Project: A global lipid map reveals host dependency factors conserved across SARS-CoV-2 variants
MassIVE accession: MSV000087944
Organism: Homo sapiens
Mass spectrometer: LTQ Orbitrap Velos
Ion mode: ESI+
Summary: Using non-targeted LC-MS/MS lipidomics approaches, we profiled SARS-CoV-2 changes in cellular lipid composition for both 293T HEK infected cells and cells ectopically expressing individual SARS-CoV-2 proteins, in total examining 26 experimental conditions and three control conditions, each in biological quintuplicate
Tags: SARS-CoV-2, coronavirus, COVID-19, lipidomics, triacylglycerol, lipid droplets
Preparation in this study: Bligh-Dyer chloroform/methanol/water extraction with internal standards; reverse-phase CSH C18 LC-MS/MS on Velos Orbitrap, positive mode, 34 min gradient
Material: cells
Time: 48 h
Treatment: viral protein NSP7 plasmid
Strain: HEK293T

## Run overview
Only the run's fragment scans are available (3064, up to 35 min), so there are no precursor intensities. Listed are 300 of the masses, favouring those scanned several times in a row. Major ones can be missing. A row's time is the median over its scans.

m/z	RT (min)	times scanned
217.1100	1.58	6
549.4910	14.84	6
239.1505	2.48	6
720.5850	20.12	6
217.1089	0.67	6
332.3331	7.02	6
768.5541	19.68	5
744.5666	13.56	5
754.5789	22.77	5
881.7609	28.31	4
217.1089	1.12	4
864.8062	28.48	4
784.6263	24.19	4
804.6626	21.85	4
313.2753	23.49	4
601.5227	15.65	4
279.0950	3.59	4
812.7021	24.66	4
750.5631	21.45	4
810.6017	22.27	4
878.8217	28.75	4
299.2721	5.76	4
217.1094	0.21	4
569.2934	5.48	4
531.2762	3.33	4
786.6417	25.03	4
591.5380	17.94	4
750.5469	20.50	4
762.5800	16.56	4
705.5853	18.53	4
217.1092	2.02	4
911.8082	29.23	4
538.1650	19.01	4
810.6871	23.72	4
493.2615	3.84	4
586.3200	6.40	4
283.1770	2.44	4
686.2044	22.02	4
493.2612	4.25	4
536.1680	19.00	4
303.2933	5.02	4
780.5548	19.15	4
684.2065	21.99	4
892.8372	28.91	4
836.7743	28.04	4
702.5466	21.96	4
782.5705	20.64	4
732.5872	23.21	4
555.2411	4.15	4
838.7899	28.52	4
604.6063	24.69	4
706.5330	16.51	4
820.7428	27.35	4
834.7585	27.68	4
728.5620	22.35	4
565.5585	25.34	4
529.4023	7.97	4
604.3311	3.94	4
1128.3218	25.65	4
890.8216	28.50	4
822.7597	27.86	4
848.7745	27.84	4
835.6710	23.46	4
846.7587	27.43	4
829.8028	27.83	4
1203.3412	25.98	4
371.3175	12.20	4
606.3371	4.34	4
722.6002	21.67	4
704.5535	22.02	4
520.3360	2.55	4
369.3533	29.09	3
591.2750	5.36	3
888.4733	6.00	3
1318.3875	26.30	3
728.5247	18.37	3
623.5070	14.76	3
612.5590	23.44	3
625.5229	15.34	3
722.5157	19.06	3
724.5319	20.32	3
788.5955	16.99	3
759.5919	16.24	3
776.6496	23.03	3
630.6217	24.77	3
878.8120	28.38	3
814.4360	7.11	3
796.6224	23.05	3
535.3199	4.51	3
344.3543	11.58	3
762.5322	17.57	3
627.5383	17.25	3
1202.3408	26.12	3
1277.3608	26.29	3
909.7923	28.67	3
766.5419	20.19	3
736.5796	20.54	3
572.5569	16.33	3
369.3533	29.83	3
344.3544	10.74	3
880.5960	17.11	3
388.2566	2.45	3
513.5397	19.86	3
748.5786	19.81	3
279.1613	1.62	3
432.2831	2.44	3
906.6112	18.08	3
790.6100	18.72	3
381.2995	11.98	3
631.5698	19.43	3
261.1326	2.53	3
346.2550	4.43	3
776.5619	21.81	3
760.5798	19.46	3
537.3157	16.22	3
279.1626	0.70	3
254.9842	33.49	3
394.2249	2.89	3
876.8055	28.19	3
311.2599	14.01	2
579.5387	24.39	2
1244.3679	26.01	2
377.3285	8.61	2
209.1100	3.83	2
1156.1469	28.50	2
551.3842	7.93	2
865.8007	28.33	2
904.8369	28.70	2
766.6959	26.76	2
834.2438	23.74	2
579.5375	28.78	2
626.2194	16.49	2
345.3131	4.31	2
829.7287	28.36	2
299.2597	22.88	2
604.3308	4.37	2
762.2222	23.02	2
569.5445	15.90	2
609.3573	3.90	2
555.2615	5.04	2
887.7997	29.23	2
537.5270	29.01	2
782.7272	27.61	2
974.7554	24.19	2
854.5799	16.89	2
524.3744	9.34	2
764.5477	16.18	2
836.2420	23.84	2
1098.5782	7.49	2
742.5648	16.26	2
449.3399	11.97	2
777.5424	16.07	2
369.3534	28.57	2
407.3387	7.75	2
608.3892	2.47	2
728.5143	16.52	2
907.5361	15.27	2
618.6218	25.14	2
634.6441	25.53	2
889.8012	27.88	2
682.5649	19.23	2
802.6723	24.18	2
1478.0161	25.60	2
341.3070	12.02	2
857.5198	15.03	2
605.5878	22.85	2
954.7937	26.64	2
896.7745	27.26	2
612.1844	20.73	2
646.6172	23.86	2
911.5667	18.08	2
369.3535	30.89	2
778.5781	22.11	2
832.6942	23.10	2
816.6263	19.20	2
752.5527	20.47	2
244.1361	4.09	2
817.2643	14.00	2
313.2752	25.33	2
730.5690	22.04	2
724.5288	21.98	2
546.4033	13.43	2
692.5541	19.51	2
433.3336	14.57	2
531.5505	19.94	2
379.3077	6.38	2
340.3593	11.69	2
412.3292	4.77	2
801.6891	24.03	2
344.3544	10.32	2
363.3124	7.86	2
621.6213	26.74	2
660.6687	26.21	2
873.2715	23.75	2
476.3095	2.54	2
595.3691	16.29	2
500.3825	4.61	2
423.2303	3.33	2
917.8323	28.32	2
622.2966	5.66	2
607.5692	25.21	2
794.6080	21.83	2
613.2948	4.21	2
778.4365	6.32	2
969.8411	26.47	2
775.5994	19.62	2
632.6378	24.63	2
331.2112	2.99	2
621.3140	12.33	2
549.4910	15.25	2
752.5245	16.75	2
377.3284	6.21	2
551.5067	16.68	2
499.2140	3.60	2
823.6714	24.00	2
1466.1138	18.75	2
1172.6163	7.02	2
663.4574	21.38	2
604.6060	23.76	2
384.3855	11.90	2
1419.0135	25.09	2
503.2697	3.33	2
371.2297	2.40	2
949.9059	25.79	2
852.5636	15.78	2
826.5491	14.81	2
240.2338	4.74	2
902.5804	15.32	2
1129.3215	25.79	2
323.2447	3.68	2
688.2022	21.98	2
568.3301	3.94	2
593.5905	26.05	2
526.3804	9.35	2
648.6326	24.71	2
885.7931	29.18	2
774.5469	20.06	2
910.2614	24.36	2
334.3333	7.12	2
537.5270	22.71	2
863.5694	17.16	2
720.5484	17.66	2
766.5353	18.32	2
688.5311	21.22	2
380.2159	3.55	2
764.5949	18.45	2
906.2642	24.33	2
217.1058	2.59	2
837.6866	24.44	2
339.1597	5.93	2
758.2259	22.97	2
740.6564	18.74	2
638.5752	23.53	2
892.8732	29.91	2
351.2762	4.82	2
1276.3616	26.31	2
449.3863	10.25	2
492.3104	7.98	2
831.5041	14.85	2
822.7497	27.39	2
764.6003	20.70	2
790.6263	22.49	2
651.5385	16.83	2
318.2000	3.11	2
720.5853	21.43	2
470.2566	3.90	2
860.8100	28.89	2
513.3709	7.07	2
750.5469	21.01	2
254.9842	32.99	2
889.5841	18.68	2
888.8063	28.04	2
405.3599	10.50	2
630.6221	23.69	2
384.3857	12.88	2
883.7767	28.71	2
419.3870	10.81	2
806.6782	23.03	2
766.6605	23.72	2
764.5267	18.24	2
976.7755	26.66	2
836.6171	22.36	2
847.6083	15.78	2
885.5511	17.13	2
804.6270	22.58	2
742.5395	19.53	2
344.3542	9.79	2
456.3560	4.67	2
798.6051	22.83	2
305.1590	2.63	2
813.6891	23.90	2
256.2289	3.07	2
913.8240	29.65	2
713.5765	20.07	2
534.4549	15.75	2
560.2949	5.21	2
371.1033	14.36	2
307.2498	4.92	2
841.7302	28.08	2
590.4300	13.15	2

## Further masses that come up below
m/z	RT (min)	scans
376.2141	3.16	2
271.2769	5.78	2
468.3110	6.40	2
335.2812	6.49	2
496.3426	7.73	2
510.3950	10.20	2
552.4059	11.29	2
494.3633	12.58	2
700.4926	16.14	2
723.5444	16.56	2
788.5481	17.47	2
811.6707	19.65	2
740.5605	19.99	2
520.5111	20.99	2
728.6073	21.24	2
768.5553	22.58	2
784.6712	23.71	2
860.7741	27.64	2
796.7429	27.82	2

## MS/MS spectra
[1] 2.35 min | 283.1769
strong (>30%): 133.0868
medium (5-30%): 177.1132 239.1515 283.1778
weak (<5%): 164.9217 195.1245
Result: Best structure, with high confidence: Hexaethylene glycol, OCCOCCOCCOCCOCCOCCO (C12H26O7, [M+H]+). Confidence 0.96. Class: Organooxygen compounds.
Peak assignments: 283.1778 = C12H27O7+ precursor | 195.1245 = C8H19O5+ (piece *OCCOCCOCCOCCO) | 177.1132 = C8H17O4+ (piece *CCOCCOCCOCCO) | 133.0868 = C6H13O3+ (piece *CCOCCOCCO)
Chance of each structure for C12H26O7 [M+H]+: 0.96 Hexaethylene glycol, OCCOCCOCCOCCOCCOCCO | 0.04 not listed

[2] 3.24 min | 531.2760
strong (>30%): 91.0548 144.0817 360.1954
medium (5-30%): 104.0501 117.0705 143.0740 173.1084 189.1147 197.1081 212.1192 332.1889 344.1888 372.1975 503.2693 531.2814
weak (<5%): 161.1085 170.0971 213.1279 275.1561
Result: C30H30N10, [M+H]+, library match (level 2). SMILES c1ccc(Cn2cc(CN(Cc3cn(Cc4ccccc4)nn3)Cc3cn(Cc4ccccc4)nn3)nn2)cc1.
Peak assignments: 531.2814 = C30H31N10+ precursor | 360.1954 = C20H22N7+ (piece *N(Cc1cn(Cc2ccccc2)nn1)Cc1cn(Cc2ccccc2)nn1) | 344.1888 = C21H22N5+ loss of C9H9N5 | 332.1889 = C20H22N5+ loss of C10H9N5 | 275.1561 = C19H19N2+ | 212.1192 = C13H14N3+ | 197.1081 = C13H13N2+ | 189.1147 = C10H13N4+ | 173.1084 = C11H13N2+ | 170.0971 = C12H12N+ | 161.1085 = C10H13N2+ | 144.0817 = C10H10N+ | 117.0705 = C9H9+ | 104.0501 = C7H6N+ | 91.0548 = C7H7+ benzyl/tropylium

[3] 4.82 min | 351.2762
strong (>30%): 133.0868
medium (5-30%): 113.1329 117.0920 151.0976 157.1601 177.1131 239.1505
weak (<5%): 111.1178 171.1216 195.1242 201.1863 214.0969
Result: Tentatively 3,6,9,12,15-Pentaoxatricosan-1-ol, CCCCCCCCOCCOCCOCCOCCOCCO (C18H38O6, [M+H]+). Confidence 0.70.
Peak assignments: 239.1505 = C10H23O6+ loss of C8H16 | 195.1242 = C8H19O5+ loss of C10H20O | 177.1131 = C8H17O4+ loss of C10H22O2 | 157.1601 = C10H21O+ loss of C8H18O5 | 151.0976 = C6H15O4+ | 133.0868 = C6H13O3+ | 117.0920 = C6H13O2+ | 113.1329 = C8H17+
Chance of each structure for C18H38O6 [M+H]+: 0.70 3,6,9,12,15-Pentaoxatricosan-1-ol, CCCCCCCCOCCOCCOCCOCCOCCO | 0.30 not listed

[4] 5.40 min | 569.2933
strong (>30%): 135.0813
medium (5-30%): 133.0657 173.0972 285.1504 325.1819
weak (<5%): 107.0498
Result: [M+H]+ of C36H40O6; a weak lead is CC(C)(c1ccc(O)cc1)c1ccc(OCC(O)COc2ccc(C(C)(C)c3ccc(OCC4CO4)cc3)cc2)cc1 or something close to it. Confidence 0.51.
Peak assignments: 325.1819 = C21H25O3+ | 285.1504 = C18H21O3+ | 173.0972 = C12H13O+ | 135.0813 = C9H11O+ | 133.0657 = C9H9O+ | 107.0498 = C7H7O+

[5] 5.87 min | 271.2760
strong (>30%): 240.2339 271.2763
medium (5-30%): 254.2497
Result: [M+H]+ of C16H34N2O; a weak lead is N-[3-(methylamino)propyl]dodecanamide, CCCCCCCCCCCC(=O)NCCCNC or something close to it. Confidence 0.67.
Peak assignments: 271.2763 = C16H35N2O+ precursor | 254.2497 = C16H32NO+ loss of NH3 | 240.2339 = C15H30NO+ loss of CH5N

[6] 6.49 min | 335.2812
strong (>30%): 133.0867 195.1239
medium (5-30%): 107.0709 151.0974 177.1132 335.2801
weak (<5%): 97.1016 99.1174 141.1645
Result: [M+H]+ of C18H38O5; a weak lead is 2-[2-[2-(2-decoxyethoxy)ethoxy]ethoxy]ethanol, CCCCCCCCCCOCCOCCOCCOCCO or something close to it. Confidence 0.63.
Peak assignments: 335.2801 = C18H39O5+ precursor | 195.1239 = C8H19O5+ loss of C10H20 | 151.0974 = C6H15O4+ loss of C12H24O | 141.1645 = C10H21+ loss of C8H18O5 | 107.0709 = C4H11O3+

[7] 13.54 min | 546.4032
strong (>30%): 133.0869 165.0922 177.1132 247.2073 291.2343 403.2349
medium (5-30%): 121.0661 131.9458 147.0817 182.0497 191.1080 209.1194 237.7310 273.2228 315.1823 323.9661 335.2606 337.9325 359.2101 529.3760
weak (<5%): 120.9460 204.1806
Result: [M+NH4]+ of C29H52O8; a weak lead is CCCCCCCCCc1ccc(OCCOCCOCCOCCOCCOCCOCCO)cc1 or something close to it. Confidence 0.51.
Peak assignments: 529.3760 = C29H53O8+ loss of NH3 | 403.2349 = C20H35O8+ loss of C9H21N | 315.1823 = C16H27O6+ | 291.2343 = C19H31O2+ | 273.2228 = C19H29O+ | 247.2073 = C17H27O+ | 209.1194 = C12H17O3+ | 191.1080 = C12H15O2+ | 165.0922 = C10H13O2+ | 147.0817 = C10H11O+ | 121.0661 = C8H9O+
Chance of each structure for C29H52O8 [M+NH4]+: 0.21 CCCCCCCCCc1ccc(OCCOCCOCCOCCOCCOCCOCCO)cc1 | 0.17 CCCCCCC(C)(C)c1ccc(OCCOCCOCCOCCOCCOCCOCCO)cc1 | 0.62 not listed

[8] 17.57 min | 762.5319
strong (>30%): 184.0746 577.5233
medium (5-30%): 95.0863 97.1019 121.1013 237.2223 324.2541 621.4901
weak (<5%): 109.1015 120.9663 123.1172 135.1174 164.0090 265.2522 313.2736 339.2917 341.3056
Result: Lipid: PS 34:1 (C40H76NO10P, [M+H]+).
Peak assignments: 621.4901 = C34H70O7P+ loss of C6H7NO3 | 577.5233 = C37H69O4+ loss of C3H8NO6P | 324.2541 = C19H34NO3+ | 237.2223 = C16H29O+ | 121.1013 = C9H13+ | 109.1015 = C8H13+ | 97.1019 = C7H13+ | 95.0863 = C7H11+

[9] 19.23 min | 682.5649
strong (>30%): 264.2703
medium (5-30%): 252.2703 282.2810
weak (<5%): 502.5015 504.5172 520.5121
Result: Likely the lipid HexCer 34:1;O2 (C40H77NO8, [M+H-H2O]+). Confidence 0.81.
Peak assignments: 520.5121 = C34H66NO2+ loss of C6H10O5 | 504.5172 = C34H66NO+ loss of C6H10O6 | 282.2810 = C18H36NO+ | 264.2703 = C18H34N+ | 252.2703 = C17H34N+

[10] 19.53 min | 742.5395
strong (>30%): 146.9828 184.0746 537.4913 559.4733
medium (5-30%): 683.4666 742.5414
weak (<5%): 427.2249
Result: Likely the lipid PC 31:0 (C39H78NO8P, [M+Na]+). Confidence 0.82.
Peak assignments: 742.5414 = C39H78NNaO8P+ precursor | 683.4666 = C36H69NaO8P+ loss of C3H9N | 537.4913 = C34H65O4+ | 146.9828 = C2H5NaO4P+

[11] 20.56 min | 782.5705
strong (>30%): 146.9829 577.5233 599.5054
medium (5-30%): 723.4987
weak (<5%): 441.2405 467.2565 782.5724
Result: Lipid PC 34:1 (C42H82NO8P, [M+Na]+); chains and positions are not fixed. Confidence 0.97.
Peak assignments: 782.5724 = C42H82NNaO8P+ precursor | 723.4987 = C39H73NaO8P+ loss of C3H9N | 577.5233 = C37H69O4+ | 146.9829 = C2H5NaO4P+

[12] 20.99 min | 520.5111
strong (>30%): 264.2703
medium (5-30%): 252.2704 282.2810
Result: The fragments point to ceramide: Cer 18:1;O2/16:0, C34H67NO3, [M+H-H2O]+.
Peak assignments: 282.2810 = C18H36NO+ | 264.2703 = C18H34N+ | 252.2704 = C17H34N+

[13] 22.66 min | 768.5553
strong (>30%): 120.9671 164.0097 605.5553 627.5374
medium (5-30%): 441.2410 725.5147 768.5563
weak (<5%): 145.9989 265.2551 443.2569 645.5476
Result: Lipid PE 36:1 (C41H80NO8P, [M+Na]+); chains and positions are not fixed. Confidence 0.97.
Peak assignments: 768.5563 = C41H80NNaO8P+ precursor | 725.5147 = C39H75NaO8P+ loss of C2H5N | 627.5374 = C39H72NaO4+ loss of C2H8NO4P | 605.5553 = C39H73O4+ loss of C2H7NNaO4P | 441.2410 = C21H39NaO6P+ | 164.0097 = C2H8NNaO4P+ | 145.9989 = C2H6NNaO3P+

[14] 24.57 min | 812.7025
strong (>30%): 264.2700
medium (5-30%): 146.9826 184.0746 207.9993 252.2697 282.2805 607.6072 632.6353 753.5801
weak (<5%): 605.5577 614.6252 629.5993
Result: Fragments are those of a hexosylceramide. Mass fits HexCer 18:1;O2/24:0, C48H93NO8, as [M+H]+.
Peak assignments: 632.6353 = C42H82NO2+ loss of C6H12O6 | 607.6072 = C40H79O3+ | 282.2805 = C18H36NO+ | 264.2700 = C18H34N+ | 252.2697 = C17H34N+

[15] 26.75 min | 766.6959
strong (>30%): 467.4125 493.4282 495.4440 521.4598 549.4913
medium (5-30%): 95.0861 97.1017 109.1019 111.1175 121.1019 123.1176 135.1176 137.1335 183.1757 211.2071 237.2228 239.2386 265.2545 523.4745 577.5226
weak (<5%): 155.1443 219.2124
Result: triacylglycerol; TG 44:1; C47H88O6; [M+NH4]+.
Peak assignments: 577.5226 = C37H69O4+ loss of C10H23NO2 | 549.4913 = C35H65O4+ | 523.4745 = C33H63O4+ | 521.4598 = C33H61O4+ | 495.4440 = C31H59O4+ | 493.4282 = C31H57O4+ | 467.4125 = C29H55O4+ | 265.2545 = C18H33O+ | 239.2386 = C16H31O+ | 237.2228 = C16H29O+ | 211.2071 = C14H27O+ | 183.1757 = C12H23O+ | 155.1443 = C10H19O+ | 137.1335 = C10H17+ | 135.1176 = C10H15+ | 123.1176 = C9H15+ | 121.1019 = C9H13+ | 111.1175 = C8H15+ | 109.1019 = C8H13+ | 97.1017 = C7H13+ | 95.0861 = C7H11+

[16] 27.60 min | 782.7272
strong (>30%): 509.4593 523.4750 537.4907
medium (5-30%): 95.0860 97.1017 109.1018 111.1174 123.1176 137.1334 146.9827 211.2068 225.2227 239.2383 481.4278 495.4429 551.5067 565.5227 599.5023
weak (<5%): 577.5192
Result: triacylglycerol; TG 45:0; C48H92O6; [M+NH4]+. Sum composition; the individual chains are not resolved.
Peak assignments: 565.5227 = C36H69O4+ | 551.5067 = C35H67O4+ | 537.4907 = C34H65O4+ | 523.4750 = C33H63O4+ | 509.4593 = C32H61O4+ | 495.4429 = C31H59O4+ | 481.4278 = C30H57O4+ | 239.2383 = C16H31O+ | 225.2227 = C15H29O+ | 211.2068 = C14H27O+ | 137.1334 = C10H17+ | 123.1176 = C9H15+ | 111.1174 = C8H15+ | 109.1018 = C8H13+ | 97.1017 = C7H13+ | 95.0860 = C7H11+

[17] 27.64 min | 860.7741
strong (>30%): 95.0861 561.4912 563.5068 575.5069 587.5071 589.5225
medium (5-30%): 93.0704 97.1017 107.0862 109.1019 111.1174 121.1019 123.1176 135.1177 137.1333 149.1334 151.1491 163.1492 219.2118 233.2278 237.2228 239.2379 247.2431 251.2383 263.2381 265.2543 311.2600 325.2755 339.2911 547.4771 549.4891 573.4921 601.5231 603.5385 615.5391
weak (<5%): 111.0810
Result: Lipid: TG 51:3 (C54H98O6, [M+NH4]+).
Peak assignments: 615.5391 = C40H71O4+ | 603.5385 = C39H71O4+ | 601.5231 = C39H69O4+ | 589.5225 = C38H69O4+ | 587.5071 = C38H67O4+ | 575.5069 = C37H67O4+ | 573.4921 = C37H65O4+ | 563.5068 = C36H67O4+ | 561.4912 = C36H65O4+ | 549.4891 = C35H65O4+ | 547.4771 = C35H63O4+ | 339.2911 = C21H39O3+ | 325.2755 = C20H37O3+ | 311.2600 = C19H35O3+ | 265.2543 = C18H33O+ | 263.2381 = C18H31O+ | 251.2383 = C17H31O+ | 247.2431 = C18H31+ | 239.2379 = C16H31O+ | 237.2228 = C16H29O+ | 233.2278 = C17H29+ | 219.2118 = C16H27+ | 163.1492 = C12H19+ | 151.1491 = C11H19+ | 149.1334 = C11H17+ | 137.1333 = C10H17+ | 135.1177 = C10H15+ | 123.1176 = C9H15+ | 121.1019 = C9H13+ | 111.1174 = C8H15+ | 111.0810 = C7H11O+ | 109.1019 = C8H13+ | 107.0862 = C8H11+ | 97.1017 = C7H13+ | 95.0861 = C7H11+ | 93.0704 = C7H9+

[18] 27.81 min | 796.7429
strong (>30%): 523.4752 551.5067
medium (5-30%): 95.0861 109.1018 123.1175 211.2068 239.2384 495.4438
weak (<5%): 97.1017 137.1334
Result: triacylglycerol; TG 46:0; C49H94O6; [M+NH4]+.
Peak assignments: 551.5067 = C35H67O4+ | 523.4752 = C33H63O4+ | 495.4438 = C31H59O4+ | 239.2384 = C16H31O+ | 211.2068 = C14H27O+ | 123.1175 = C9H15+ | 109.1018 = C8H13+ | 95.0861 = C7H11+

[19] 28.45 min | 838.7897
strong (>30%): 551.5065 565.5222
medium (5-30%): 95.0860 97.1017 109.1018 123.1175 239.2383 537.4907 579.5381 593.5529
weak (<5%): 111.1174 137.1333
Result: triacylglycerol; TG 49:0; C52H100O6; [M+NH4]+.
Peak assignments: 593.5529 = C38H73O4+ | 579.5381 = C37H71O4+ | 565.5222 = C36H69O4+ | 551.5065 = C35H67O4+ | 537.4907 = C34H65O4+ | 239.2383 = C16H31O+ | 137.1333 = C10H17+ | 123.1175 = C9H15+ | 109.1018 = C8H13+ | 97.1017 = C7H13+ | 95.0860 = C7H11+

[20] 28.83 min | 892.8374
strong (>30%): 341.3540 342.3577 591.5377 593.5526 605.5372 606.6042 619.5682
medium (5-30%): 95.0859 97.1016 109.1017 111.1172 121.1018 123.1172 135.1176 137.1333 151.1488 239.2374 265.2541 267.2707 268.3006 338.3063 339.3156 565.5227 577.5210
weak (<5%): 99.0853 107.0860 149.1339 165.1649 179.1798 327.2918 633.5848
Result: triacylglycerol; TG 53:1; C56H106O6; [M+NH4]+.
Peak assignments: 619.5682 = C40H75O4+ | 593.5526 = C38H73O4+ | 591.5377 = C38H71O4+ | 577.5210 = C37H69O4+ | 565.5227 = C36H69O4+ | 338.3063 = C21H40NO2+ | 268.3006 = C18H38N+ | 267.2707 = C18H35O+ | 265.2541 = C18H33O+ | 239.2374 = C16H31O+ | 151.1488 = C11H19+ | 137.1333 = C10H17+ | 135.1176 = C10H15+ | 123.1172 = C9H15+ | 121.1018 = C9H13+ | 111.1172 = C8H15+ | 109.1017 = C8H13+ | 97.1016 = C7H13+ | 95.0859 = C7H11+

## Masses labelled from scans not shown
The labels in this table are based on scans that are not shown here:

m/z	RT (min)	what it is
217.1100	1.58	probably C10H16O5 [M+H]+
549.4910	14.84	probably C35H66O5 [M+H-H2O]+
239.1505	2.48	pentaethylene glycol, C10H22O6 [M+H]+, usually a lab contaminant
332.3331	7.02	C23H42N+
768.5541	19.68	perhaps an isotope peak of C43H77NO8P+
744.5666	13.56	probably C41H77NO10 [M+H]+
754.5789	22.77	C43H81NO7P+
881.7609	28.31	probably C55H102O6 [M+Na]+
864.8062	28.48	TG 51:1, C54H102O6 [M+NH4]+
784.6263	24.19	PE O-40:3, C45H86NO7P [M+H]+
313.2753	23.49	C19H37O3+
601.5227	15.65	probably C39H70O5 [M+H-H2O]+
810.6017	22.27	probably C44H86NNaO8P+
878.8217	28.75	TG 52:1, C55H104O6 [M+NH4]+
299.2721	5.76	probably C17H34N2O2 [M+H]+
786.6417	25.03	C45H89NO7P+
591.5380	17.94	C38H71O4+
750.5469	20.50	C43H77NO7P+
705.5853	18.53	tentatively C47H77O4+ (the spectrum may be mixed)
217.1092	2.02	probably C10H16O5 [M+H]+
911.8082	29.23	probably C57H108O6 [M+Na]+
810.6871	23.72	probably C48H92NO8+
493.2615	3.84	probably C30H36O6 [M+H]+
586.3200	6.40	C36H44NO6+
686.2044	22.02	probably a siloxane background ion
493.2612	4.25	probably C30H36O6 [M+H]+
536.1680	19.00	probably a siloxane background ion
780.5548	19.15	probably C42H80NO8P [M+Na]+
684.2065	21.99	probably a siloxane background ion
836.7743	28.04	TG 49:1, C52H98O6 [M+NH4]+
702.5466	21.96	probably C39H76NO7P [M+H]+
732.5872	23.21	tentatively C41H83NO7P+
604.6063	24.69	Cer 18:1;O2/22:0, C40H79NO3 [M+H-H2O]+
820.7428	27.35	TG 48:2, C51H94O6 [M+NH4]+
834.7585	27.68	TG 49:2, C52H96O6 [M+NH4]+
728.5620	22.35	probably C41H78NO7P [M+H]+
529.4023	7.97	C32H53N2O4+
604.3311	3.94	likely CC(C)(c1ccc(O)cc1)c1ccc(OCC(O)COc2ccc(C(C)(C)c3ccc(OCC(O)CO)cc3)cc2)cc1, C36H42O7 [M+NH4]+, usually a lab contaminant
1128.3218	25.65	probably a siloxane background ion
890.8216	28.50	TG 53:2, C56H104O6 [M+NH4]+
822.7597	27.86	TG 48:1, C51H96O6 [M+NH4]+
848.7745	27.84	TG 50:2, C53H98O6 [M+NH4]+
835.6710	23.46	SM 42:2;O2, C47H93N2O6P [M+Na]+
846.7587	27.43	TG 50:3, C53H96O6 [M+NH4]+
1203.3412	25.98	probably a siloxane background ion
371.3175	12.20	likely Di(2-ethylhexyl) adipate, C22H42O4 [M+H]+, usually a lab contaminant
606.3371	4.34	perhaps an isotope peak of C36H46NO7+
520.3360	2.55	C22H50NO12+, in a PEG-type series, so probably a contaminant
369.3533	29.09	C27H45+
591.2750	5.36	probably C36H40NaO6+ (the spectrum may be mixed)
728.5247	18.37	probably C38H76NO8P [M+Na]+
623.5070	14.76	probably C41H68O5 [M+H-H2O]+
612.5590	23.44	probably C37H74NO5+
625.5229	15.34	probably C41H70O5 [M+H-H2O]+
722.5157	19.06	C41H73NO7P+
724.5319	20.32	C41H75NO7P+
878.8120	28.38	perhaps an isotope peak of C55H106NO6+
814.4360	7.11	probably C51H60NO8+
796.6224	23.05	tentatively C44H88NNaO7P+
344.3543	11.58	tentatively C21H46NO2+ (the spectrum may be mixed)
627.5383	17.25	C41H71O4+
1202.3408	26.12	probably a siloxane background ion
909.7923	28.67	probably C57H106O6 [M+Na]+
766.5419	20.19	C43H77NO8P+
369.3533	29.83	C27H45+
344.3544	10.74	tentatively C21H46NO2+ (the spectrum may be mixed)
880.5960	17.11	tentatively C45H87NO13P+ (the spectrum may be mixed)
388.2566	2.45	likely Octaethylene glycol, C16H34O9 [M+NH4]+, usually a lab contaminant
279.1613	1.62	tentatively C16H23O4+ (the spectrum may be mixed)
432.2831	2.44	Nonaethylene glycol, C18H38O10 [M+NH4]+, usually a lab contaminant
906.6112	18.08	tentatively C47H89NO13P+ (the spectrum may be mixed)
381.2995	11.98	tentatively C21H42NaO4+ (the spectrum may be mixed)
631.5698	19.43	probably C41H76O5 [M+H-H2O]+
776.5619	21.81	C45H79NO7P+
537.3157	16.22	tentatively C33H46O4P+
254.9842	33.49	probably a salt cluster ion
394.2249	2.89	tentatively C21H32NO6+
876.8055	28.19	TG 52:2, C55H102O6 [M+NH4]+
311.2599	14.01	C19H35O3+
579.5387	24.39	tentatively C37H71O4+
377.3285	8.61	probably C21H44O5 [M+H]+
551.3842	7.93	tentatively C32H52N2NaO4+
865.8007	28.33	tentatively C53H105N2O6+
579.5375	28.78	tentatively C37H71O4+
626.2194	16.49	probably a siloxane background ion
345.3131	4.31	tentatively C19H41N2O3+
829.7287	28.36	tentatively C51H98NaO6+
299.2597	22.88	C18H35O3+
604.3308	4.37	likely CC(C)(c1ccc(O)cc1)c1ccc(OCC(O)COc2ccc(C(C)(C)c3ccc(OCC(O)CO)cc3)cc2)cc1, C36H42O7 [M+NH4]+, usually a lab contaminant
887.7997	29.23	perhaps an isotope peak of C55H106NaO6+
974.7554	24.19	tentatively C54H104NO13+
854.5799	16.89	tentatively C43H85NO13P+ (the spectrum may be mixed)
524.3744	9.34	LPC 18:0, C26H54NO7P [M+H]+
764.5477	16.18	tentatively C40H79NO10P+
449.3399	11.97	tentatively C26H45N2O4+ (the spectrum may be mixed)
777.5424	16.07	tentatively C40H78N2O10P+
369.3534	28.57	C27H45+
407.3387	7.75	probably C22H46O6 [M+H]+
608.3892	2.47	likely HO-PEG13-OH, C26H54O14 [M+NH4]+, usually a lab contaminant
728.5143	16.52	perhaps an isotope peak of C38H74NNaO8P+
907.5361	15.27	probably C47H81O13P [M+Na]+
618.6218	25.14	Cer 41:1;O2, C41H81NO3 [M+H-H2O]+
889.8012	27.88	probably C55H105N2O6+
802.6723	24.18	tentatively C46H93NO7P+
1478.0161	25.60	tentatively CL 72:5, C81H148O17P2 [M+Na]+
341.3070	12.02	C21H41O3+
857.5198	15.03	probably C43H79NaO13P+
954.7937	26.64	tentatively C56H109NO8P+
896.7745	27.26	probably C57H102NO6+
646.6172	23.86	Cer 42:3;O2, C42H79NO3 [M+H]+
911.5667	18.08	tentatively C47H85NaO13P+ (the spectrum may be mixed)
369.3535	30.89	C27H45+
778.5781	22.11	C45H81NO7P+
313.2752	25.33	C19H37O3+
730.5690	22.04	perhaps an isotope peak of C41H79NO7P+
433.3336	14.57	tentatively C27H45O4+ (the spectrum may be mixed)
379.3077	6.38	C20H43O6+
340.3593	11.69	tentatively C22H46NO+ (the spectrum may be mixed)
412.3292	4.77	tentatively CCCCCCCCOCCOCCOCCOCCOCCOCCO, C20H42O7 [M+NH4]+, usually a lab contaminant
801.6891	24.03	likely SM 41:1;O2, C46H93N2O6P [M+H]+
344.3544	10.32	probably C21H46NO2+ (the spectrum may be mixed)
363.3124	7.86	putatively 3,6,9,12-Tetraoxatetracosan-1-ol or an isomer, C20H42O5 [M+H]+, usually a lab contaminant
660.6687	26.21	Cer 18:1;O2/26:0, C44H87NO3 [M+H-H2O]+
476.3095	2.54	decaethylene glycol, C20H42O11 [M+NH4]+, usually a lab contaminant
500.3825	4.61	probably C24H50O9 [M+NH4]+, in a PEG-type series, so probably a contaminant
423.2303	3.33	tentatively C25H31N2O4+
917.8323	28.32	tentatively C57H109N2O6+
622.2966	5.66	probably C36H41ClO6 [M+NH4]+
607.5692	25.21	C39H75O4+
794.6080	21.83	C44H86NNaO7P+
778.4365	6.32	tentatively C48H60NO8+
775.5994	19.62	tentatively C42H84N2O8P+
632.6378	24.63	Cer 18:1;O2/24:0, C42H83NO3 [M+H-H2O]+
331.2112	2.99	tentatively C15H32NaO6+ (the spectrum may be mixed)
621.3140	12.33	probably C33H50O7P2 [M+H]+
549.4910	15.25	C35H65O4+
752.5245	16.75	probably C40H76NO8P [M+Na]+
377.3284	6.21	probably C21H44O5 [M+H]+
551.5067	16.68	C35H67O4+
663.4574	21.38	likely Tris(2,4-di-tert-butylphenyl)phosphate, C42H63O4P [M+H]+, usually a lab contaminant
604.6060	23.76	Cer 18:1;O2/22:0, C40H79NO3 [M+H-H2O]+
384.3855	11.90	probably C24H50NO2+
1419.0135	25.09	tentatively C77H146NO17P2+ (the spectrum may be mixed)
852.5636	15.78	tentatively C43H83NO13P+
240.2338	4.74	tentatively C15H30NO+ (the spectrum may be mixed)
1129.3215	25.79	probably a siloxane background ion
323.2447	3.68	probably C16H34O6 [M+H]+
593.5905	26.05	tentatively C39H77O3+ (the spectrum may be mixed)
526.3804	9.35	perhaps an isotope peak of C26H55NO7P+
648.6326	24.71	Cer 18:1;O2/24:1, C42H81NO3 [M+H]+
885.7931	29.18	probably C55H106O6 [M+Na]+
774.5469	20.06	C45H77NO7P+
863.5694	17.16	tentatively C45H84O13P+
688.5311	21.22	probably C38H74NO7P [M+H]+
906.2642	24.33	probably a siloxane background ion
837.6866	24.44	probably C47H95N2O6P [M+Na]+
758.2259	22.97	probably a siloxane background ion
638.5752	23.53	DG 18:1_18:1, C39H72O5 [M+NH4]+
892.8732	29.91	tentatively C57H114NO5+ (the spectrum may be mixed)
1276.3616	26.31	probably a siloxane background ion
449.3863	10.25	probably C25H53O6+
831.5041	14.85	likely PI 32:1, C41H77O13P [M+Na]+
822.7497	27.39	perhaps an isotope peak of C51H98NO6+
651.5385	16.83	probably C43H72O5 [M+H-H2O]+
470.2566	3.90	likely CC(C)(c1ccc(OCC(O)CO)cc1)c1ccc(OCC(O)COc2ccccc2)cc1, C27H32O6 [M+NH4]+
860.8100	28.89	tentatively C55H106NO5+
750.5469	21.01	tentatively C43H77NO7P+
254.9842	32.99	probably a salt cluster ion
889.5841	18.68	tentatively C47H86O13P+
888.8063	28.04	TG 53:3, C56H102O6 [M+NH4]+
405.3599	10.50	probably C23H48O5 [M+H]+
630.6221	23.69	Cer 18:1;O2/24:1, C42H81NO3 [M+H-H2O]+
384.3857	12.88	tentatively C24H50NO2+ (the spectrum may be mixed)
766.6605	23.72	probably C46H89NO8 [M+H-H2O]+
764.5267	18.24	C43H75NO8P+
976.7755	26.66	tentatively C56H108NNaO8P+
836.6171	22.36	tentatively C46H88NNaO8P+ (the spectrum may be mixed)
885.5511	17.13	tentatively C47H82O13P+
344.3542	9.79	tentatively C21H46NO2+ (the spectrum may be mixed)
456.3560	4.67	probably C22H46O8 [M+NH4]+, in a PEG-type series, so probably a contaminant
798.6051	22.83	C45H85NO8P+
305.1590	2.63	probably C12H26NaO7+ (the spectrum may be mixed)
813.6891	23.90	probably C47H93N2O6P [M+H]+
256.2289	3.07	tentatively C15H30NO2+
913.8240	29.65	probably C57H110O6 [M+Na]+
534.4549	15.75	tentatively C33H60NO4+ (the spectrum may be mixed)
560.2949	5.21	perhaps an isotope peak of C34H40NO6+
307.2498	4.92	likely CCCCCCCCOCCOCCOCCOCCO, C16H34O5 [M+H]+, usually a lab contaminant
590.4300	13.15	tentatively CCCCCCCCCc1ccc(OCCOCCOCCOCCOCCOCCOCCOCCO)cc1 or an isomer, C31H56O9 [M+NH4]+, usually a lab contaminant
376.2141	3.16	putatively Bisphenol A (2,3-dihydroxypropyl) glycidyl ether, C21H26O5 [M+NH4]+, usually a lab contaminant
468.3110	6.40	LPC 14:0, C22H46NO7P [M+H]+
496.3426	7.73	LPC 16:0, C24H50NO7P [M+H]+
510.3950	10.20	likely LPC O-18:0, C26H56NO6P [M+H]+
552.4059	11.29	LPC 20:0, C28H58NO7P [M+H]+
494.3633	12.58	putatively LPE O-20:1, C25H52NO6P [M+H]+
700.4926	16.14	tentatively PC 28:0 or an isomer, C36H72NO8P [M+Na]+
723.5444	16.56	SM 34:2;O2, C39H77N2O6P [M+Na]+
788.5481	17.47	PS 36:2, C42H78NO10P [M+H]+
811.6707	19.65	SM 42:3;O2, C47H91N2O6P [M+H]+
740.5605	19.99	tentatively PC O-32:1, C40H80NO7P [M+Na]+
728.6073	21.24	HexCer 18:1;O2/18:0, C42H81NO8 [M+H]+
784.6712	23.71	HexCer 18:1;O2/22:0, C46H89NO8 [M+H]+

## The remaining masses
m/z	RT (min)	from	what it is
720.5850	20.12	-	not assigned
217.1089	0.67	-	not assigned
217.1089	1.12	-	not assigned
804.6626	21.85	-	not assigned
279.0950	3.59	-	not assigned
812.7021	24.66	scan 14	HexCer 18:1;O2/24:0, C48H93NO8 [M+H]+
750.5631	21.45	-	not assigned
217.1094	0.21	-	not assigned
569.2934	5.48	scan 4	tentatively CC(C)(c1ccc(O)cc1)c1ccc(OCC(O)COc2ccc(C(C)(C)c3ccc(OCC4CO4)cc3)cc2)cc1 or an isomer, C36H40O6 [M+H]+, usually a lab contaminant
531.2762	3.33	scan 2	putatively c1ccc(Cn2cc(CN(Cc3cn(Cc4ccccc4)nn3)Cc3cn(Cc4ccccc4)nn3)nn2)cc1, C30H30N10 [M+H]+, usually a lab contaminant
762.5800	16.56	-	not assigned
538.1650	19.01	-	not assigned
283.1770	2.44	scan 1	Hexaethylene glycol, C12H26O7 [M+H]+, usually a lab contaminant
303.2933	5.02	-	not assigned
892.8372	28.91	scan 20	TG 53:1, C56H106O6 [M+NH4]+
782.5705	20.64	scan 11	PC 34:1, C42H82NO8P [M+Na]+
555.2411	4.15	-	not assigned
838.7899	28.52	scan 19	TG 49:0, C52H100O6 [M+NH4]+
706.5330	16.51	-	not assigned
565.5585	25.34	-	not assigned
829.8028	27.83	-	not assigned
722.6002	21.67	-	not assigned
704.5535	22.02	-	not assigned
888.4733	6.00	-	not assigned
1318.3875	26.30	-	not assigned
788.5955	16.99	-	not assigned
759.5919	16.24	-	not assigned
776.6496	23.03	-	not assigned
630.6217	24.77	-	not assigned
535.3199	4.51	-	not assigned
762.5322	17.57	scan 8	PS 34:1, C40H76NO10P [M+H]+
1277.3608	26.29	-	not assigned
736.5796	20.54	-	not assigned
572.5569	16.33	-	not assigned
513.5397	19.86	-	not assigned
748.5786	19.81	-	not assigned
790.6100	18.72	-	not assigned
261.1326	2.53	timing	probably [M+Na]+ of the molecule that gives 239.1505 (pentaethylene glycol), usually a lab contaminant
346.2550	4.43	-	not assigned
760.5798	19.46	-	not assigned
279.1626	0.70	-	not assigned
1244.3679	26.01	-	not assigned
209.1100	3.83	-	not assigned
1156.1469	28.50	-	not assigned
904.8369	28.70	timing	probably [M+NH4]+ of the molecule that gives 909.7923 (C57H106O6)
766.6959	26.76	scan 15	TG 44:1, C47H88O6 [M+NH4]+
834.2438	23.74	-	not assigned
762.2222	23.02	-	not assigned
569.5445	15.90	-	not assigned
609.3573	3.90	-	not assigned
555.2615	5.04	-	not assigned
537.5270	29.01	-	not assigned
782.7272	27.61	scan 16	TG 45:0, C48H92O6 [M+NH4]+
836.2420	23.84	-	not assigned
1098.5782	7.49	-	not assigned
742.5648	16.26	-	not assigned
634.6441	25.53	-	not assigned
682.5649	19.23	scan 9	likely HexCer 34:1;O2, C40H77NO8 [M+H-H2O]+
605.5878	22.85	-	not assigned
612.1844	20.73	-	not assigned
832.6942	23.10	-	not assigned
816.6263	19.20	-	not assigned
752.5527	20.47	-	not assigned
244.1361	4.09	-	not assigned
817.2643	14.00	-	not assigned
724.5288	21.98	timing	probably [M+Na]+ of the molecule that gives 702.5466 (C39H76NO7P)
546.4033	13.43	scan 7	tentatively CCCCCCCCCc1ccc(OCCOCCOCCOCCOCCOCCOCCO)cc1 or an isomer, C29H52O8 [M+NH4]+, usually a lab contaminant
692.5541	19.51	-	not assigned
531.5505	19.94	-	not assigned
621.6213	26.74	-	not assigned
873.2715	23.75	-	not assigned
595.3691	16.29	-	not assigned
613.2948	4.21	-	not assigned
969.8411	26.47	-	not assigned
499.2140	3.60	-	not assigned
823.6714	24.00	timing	probably [M+Na]+ of the molecule that gives 801.6891 (likely SM 41:1;O2)
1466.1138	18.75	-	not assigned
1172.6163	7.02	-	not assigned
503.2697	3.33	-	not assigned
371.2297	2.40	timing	probably [M+H]+ of the molecule that gives 388.2566 (likely Octaethylene glycol), usually a lab contaminant
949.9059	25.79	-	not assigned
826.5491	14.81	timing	probably [M+NH4]+ of the molecule that gives 831.5041 (likely PI 32:1)
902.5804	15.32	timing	probably [M+NH4]+ of the molecule that gives 907.5361 (C47H81O13P)
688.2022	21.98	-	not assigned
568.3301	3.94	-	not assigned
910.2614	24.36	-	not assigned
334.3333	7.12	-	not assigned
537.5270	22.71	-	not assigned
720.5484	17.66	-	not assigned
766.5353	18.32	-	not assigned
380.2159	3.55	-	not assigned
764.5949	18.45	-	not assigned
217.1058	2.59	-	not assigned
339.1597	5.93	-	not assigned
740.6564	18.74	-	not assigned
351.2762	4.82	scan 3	tentatively 3,6,9,12,15-Pentaoxatricosan-1-ol, C18H38O6 [M+H]+, usually a lab contaminant
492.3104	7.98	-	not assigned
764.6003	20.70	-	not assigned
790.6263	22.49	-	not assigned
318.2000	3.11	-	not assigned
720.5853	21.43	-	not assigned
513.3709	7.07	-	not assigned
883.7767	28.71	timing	probably [M+Na]+ of the molecule that gives 878.8217 (TG 52:1)
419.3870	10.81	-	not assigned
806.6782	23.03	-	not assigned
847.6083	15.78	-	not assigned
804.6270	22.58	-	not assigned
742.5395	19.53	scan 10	likely PC 31:0, C39H78NO8P [M+Na]+
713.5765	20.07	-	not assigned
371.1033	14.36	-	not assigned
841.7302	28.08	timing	probably [M+Na]+ of the molecule that gives 836.7743 (TG 49:1)
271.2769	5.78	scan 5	tentatively N-[3-(methylamino)propyl]dodecanamide or an isomer, C16H34N2O [M+H]+, usually a lab contaminant
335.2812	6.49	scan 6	tentatively 2-[2-[2-(2-decoxyethoxy)ethoxy]ethoxy]ethanol or an isomer, C18H38O5 [M+H]+, usually a lab contaminant
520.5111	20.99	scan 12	Cer 18:1;O2/16:0, C34H67NO3 [M+H-H2O]+
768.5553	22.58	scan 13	PE 36:1, C41H80NO8P [M+Na]+
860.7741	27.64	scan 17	TG 51:3, C54H98O6 [M+NH4]+
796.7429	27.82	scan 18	TG 46:0, C49H94O6 [M+NH4]+

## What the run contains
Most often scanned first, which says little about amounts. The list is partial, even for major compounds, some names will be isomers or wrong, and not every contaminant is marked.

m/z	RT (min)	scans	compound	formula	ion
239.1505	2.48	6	pentaethylene glycol, usually a lab contaminant	C10H22O6	[M+H]+
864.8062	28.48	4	TG 51:1	C54H102O6	[M+NH4]+
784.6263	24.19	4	PE O-40:3	C45H86NO7P	[M+H]+
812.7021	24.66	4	HexCer 18:1;O2/24:0	C48H93NO8	[M+H]+
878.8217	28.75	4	TG 52:1	C55H104O6	[M+NH4]+
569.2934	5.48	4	tentatively CC(C)(c1ccc(O)cc1)c1ccc(OCC(O)COc2ccc(C(C)(C)c3ccc(OCC4CO4)cc3)cc2)cc1 or an isomer, usually a lab contaminant	C36H40O6	[M+H]+
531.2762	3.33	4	putatively c1ccc(Cn2cc(CN(Cc3cn(Cc4ccccc4)nn3)Cc3cn(Cc4ccccc4)nn3)nn2)cc1, usually a lab contaminant	C30H30N10	[M+H]+
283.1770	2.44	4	Hexaethylene glycol, usually a lab contaminant	C12H26O7	[M+H]+
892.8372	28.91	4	TG 53:1	C56H106O6	[M+NH4]+
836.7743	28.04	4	TG 49:1	C52H98O6	[M+NH4]+
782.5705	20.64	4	PC 34:1	C42H82NO8P	[M+Na]+
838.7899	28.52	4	TG 49:0	C52H100O6	[M+NH4]+
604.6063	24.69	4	Cer 18:1;O2/22:0	C40H79NO3	[M+H-H2O]+
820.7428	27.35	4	TG 48:2	C51H94O6	[M+NH4]+
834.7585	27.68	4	TG 49:2	C52H96O6	[M+NH4]+
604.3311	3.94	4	likely CC(C)(c1ccc(O)cc1)c1ccc(OCC(O)COc2ccc(C(C)(C)c3ccc(OCC(O)CO)cc3)cc2)cc1, usually a lab contaminant	C36H42O7	[M+NH4]+
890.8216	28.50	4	TG 53:2	C56H104O6	[M+NH4]+
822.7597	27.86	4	TG 48:1	C51H96O6	[M+NH4]+
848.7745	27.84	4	TG 50:2	C53H98O6	[M+NH4]+
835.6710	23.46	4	SM 42:2;O2	C47H93N2O6P	[M+Na]+
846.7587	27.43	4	TG 50:3	C53H96O6	[M+NH4]+
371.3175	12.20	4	likely Di(2-ethylhexyl) adipate, usually a lab contaminant	C22H42O4	[M+H]+
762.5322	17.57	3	PS 34:1	C40H76NO10P	[M+H]+
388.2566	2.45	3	likely Octaethylene glycol, usually a lab contaminant	C16H34O9	[M+NH4]+
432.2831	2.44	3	Nonaethylene glycol, usually a lab contaminant	C18H38O10	[M+NH4]+
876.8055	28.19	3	TG 52:2	C55H102O6	[M+NH4]+
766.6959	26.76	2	TG 44:1	C47H88O6	[M+NH4]+
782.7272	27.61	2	TG 45:0	C48H92O6	[M+NH4]+
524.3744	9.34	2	LPC 18:0	C26H54NO7P	[M+H]+
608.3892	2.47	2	likely HO-PEG13-OH, usually a lab contaminant	C26H54O14	[M+NH4]+
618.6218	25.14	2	Cer 41:1;O2	C41H81NO3	[M+H-H2O]+
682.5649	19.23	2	likely HexCer 34:1;O2	C40H77NO8	[M+H-H2O]+
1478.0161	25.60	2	tentatively CL 72:5	C81H148O17P2	[M+Na]+
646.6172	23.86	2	Cer 42:3;O2	C42H79NO3	[M+H]+
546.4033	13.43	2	tentatively CCCCCCCCCc1ccc(OCCOCCOCCOCCOCCOCCOCCO)cc1 or an isomer, usually a lab contaminant	C29H52O8	[M+NH4]+
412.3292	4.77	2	tentatively CCCCCCCCOCCOCCOCCOCCOCCOCCO, usually a lab contaminant	C20H42O7	[M+NH4]+
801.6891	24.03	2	likely SM 41:1;O2	C46H93N2O6P	[M+H]+
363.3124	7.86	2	putatively 3,6,9,12-Tetraoxatetracosan-1-ol or an isomer, usually a lab contaminant	C20H42O5	[M+H]+
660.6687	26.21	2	Cer 18:1;O2/26:0	C44H87NO3	[M+H-H2O]+
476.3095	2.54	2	decaethylene glycol, usually a lab contaminant	C20H42O11	[M+NH4]+
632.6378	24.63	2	Cer 18:1;O2/24:0	C42H83NO3	[M+H-H2O]+
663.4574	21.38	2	likely Tris(2,4-di-tert-butylphenyl)phosphate, usually a lab contaminant	C42H63O4P	[M+H]+
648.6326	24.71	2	Cer 18:1;O2/24:1	C42H81NO3	[M+H]+
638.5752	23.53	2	DG 18:1_18:1	C39H72O5	[M+NH4]+
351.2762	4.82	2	tentatively 3,6,9,12,15-Pentaoxatricosan-1-ol, usually a lab contaminant	C18H38O6	[M+H]+
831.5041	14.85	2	likely PI 32:1	C41H77O13P	[M+Na]+
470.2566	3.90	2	likely CC(C)(c1ccc(OCC(O)CO)cc1)c1ccc(OCC(O)COc2ccccc2)cc1	C27H32O6	[M+NH4]+
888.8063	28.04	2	TG 53:3	C56H102O6	[M+NH4]+
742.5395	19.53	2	likely PC 31:0	C39H78NO8P	[M+Na]+
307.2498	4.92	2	likely CCCCCCCCOCCOCCOCCOCCO, usually a lab contaminant	C16H34O5	[M+H]+
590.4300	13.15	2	tentatively CCCCCCCCCc1ccc(OCCOCCOCCOCCOCCOCCOCCOCCO)cc1 or an isomer, usually a lab contaminant	C31H56O9	[M+NH4]+
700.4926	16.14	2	tentatively PC 28:0 or an isomer	C36H72NO8P	[M+Na]+
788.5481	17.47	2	PS 36:2	C42H78NO10P	[M+H]+
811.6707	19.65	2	SM 42:3;O2	C47H91N2O6P	[M+H]+
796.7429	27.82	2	TG 46:0	C49H94O6	[M+NH4]+
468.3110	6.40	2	LPC 14:0	C22H46NO7P	[M+H]+
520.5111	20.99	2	Cer 18:1;O2/16:0	C34H67NO3	[M+H-H2O]+
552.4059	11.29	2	LPC 20:0	C28H58NO7P	[M+H]+
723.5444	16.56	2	SM 34:2;O2	C39H77N2O6P	[M+Na]+
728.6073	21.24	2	HexCer 18:1;O2/18:0	C42H81NO8	[M+H]+
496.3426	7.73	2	LPC 16:0	C24H50NO7P	[M+H]+
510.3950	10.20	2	likely LPC O-18:0	C26H56NO6P	[M+H]+
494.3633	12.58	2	putatively LPE O-20:1	C25H52NO6P	[M+H]+
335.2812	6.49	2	tentatively 2-[2-[2-(2-decoxyethoxy)ethoxy]ethoxy]ethanol or an isomer, usually a lab contaminant	C18H38O5	[M+H]+
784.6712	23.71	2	HexCer 18:1;O2/22:0	C46H89NO8	[M+H]+
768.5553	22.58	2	PE 36:1	C41H80NO8P	[M+Na]+
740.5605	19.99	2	tentatively PC O-32:1	C40H80NO7P	[M+Na]+
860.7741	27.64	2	TG 51:3	C54H98O6	[M+NH4]+
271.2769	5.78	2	tentatively N-[3-(methylamino)propyl]dodecanamide or an isomer, usually a lab contaminant	C16H34N2O	[M+H]+
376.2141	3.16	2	putatively Bisphenol A (2,3-dihydroxypropyl) glycidyl ether, usually a lab contaminant	C21H26O5	[M+NH4]+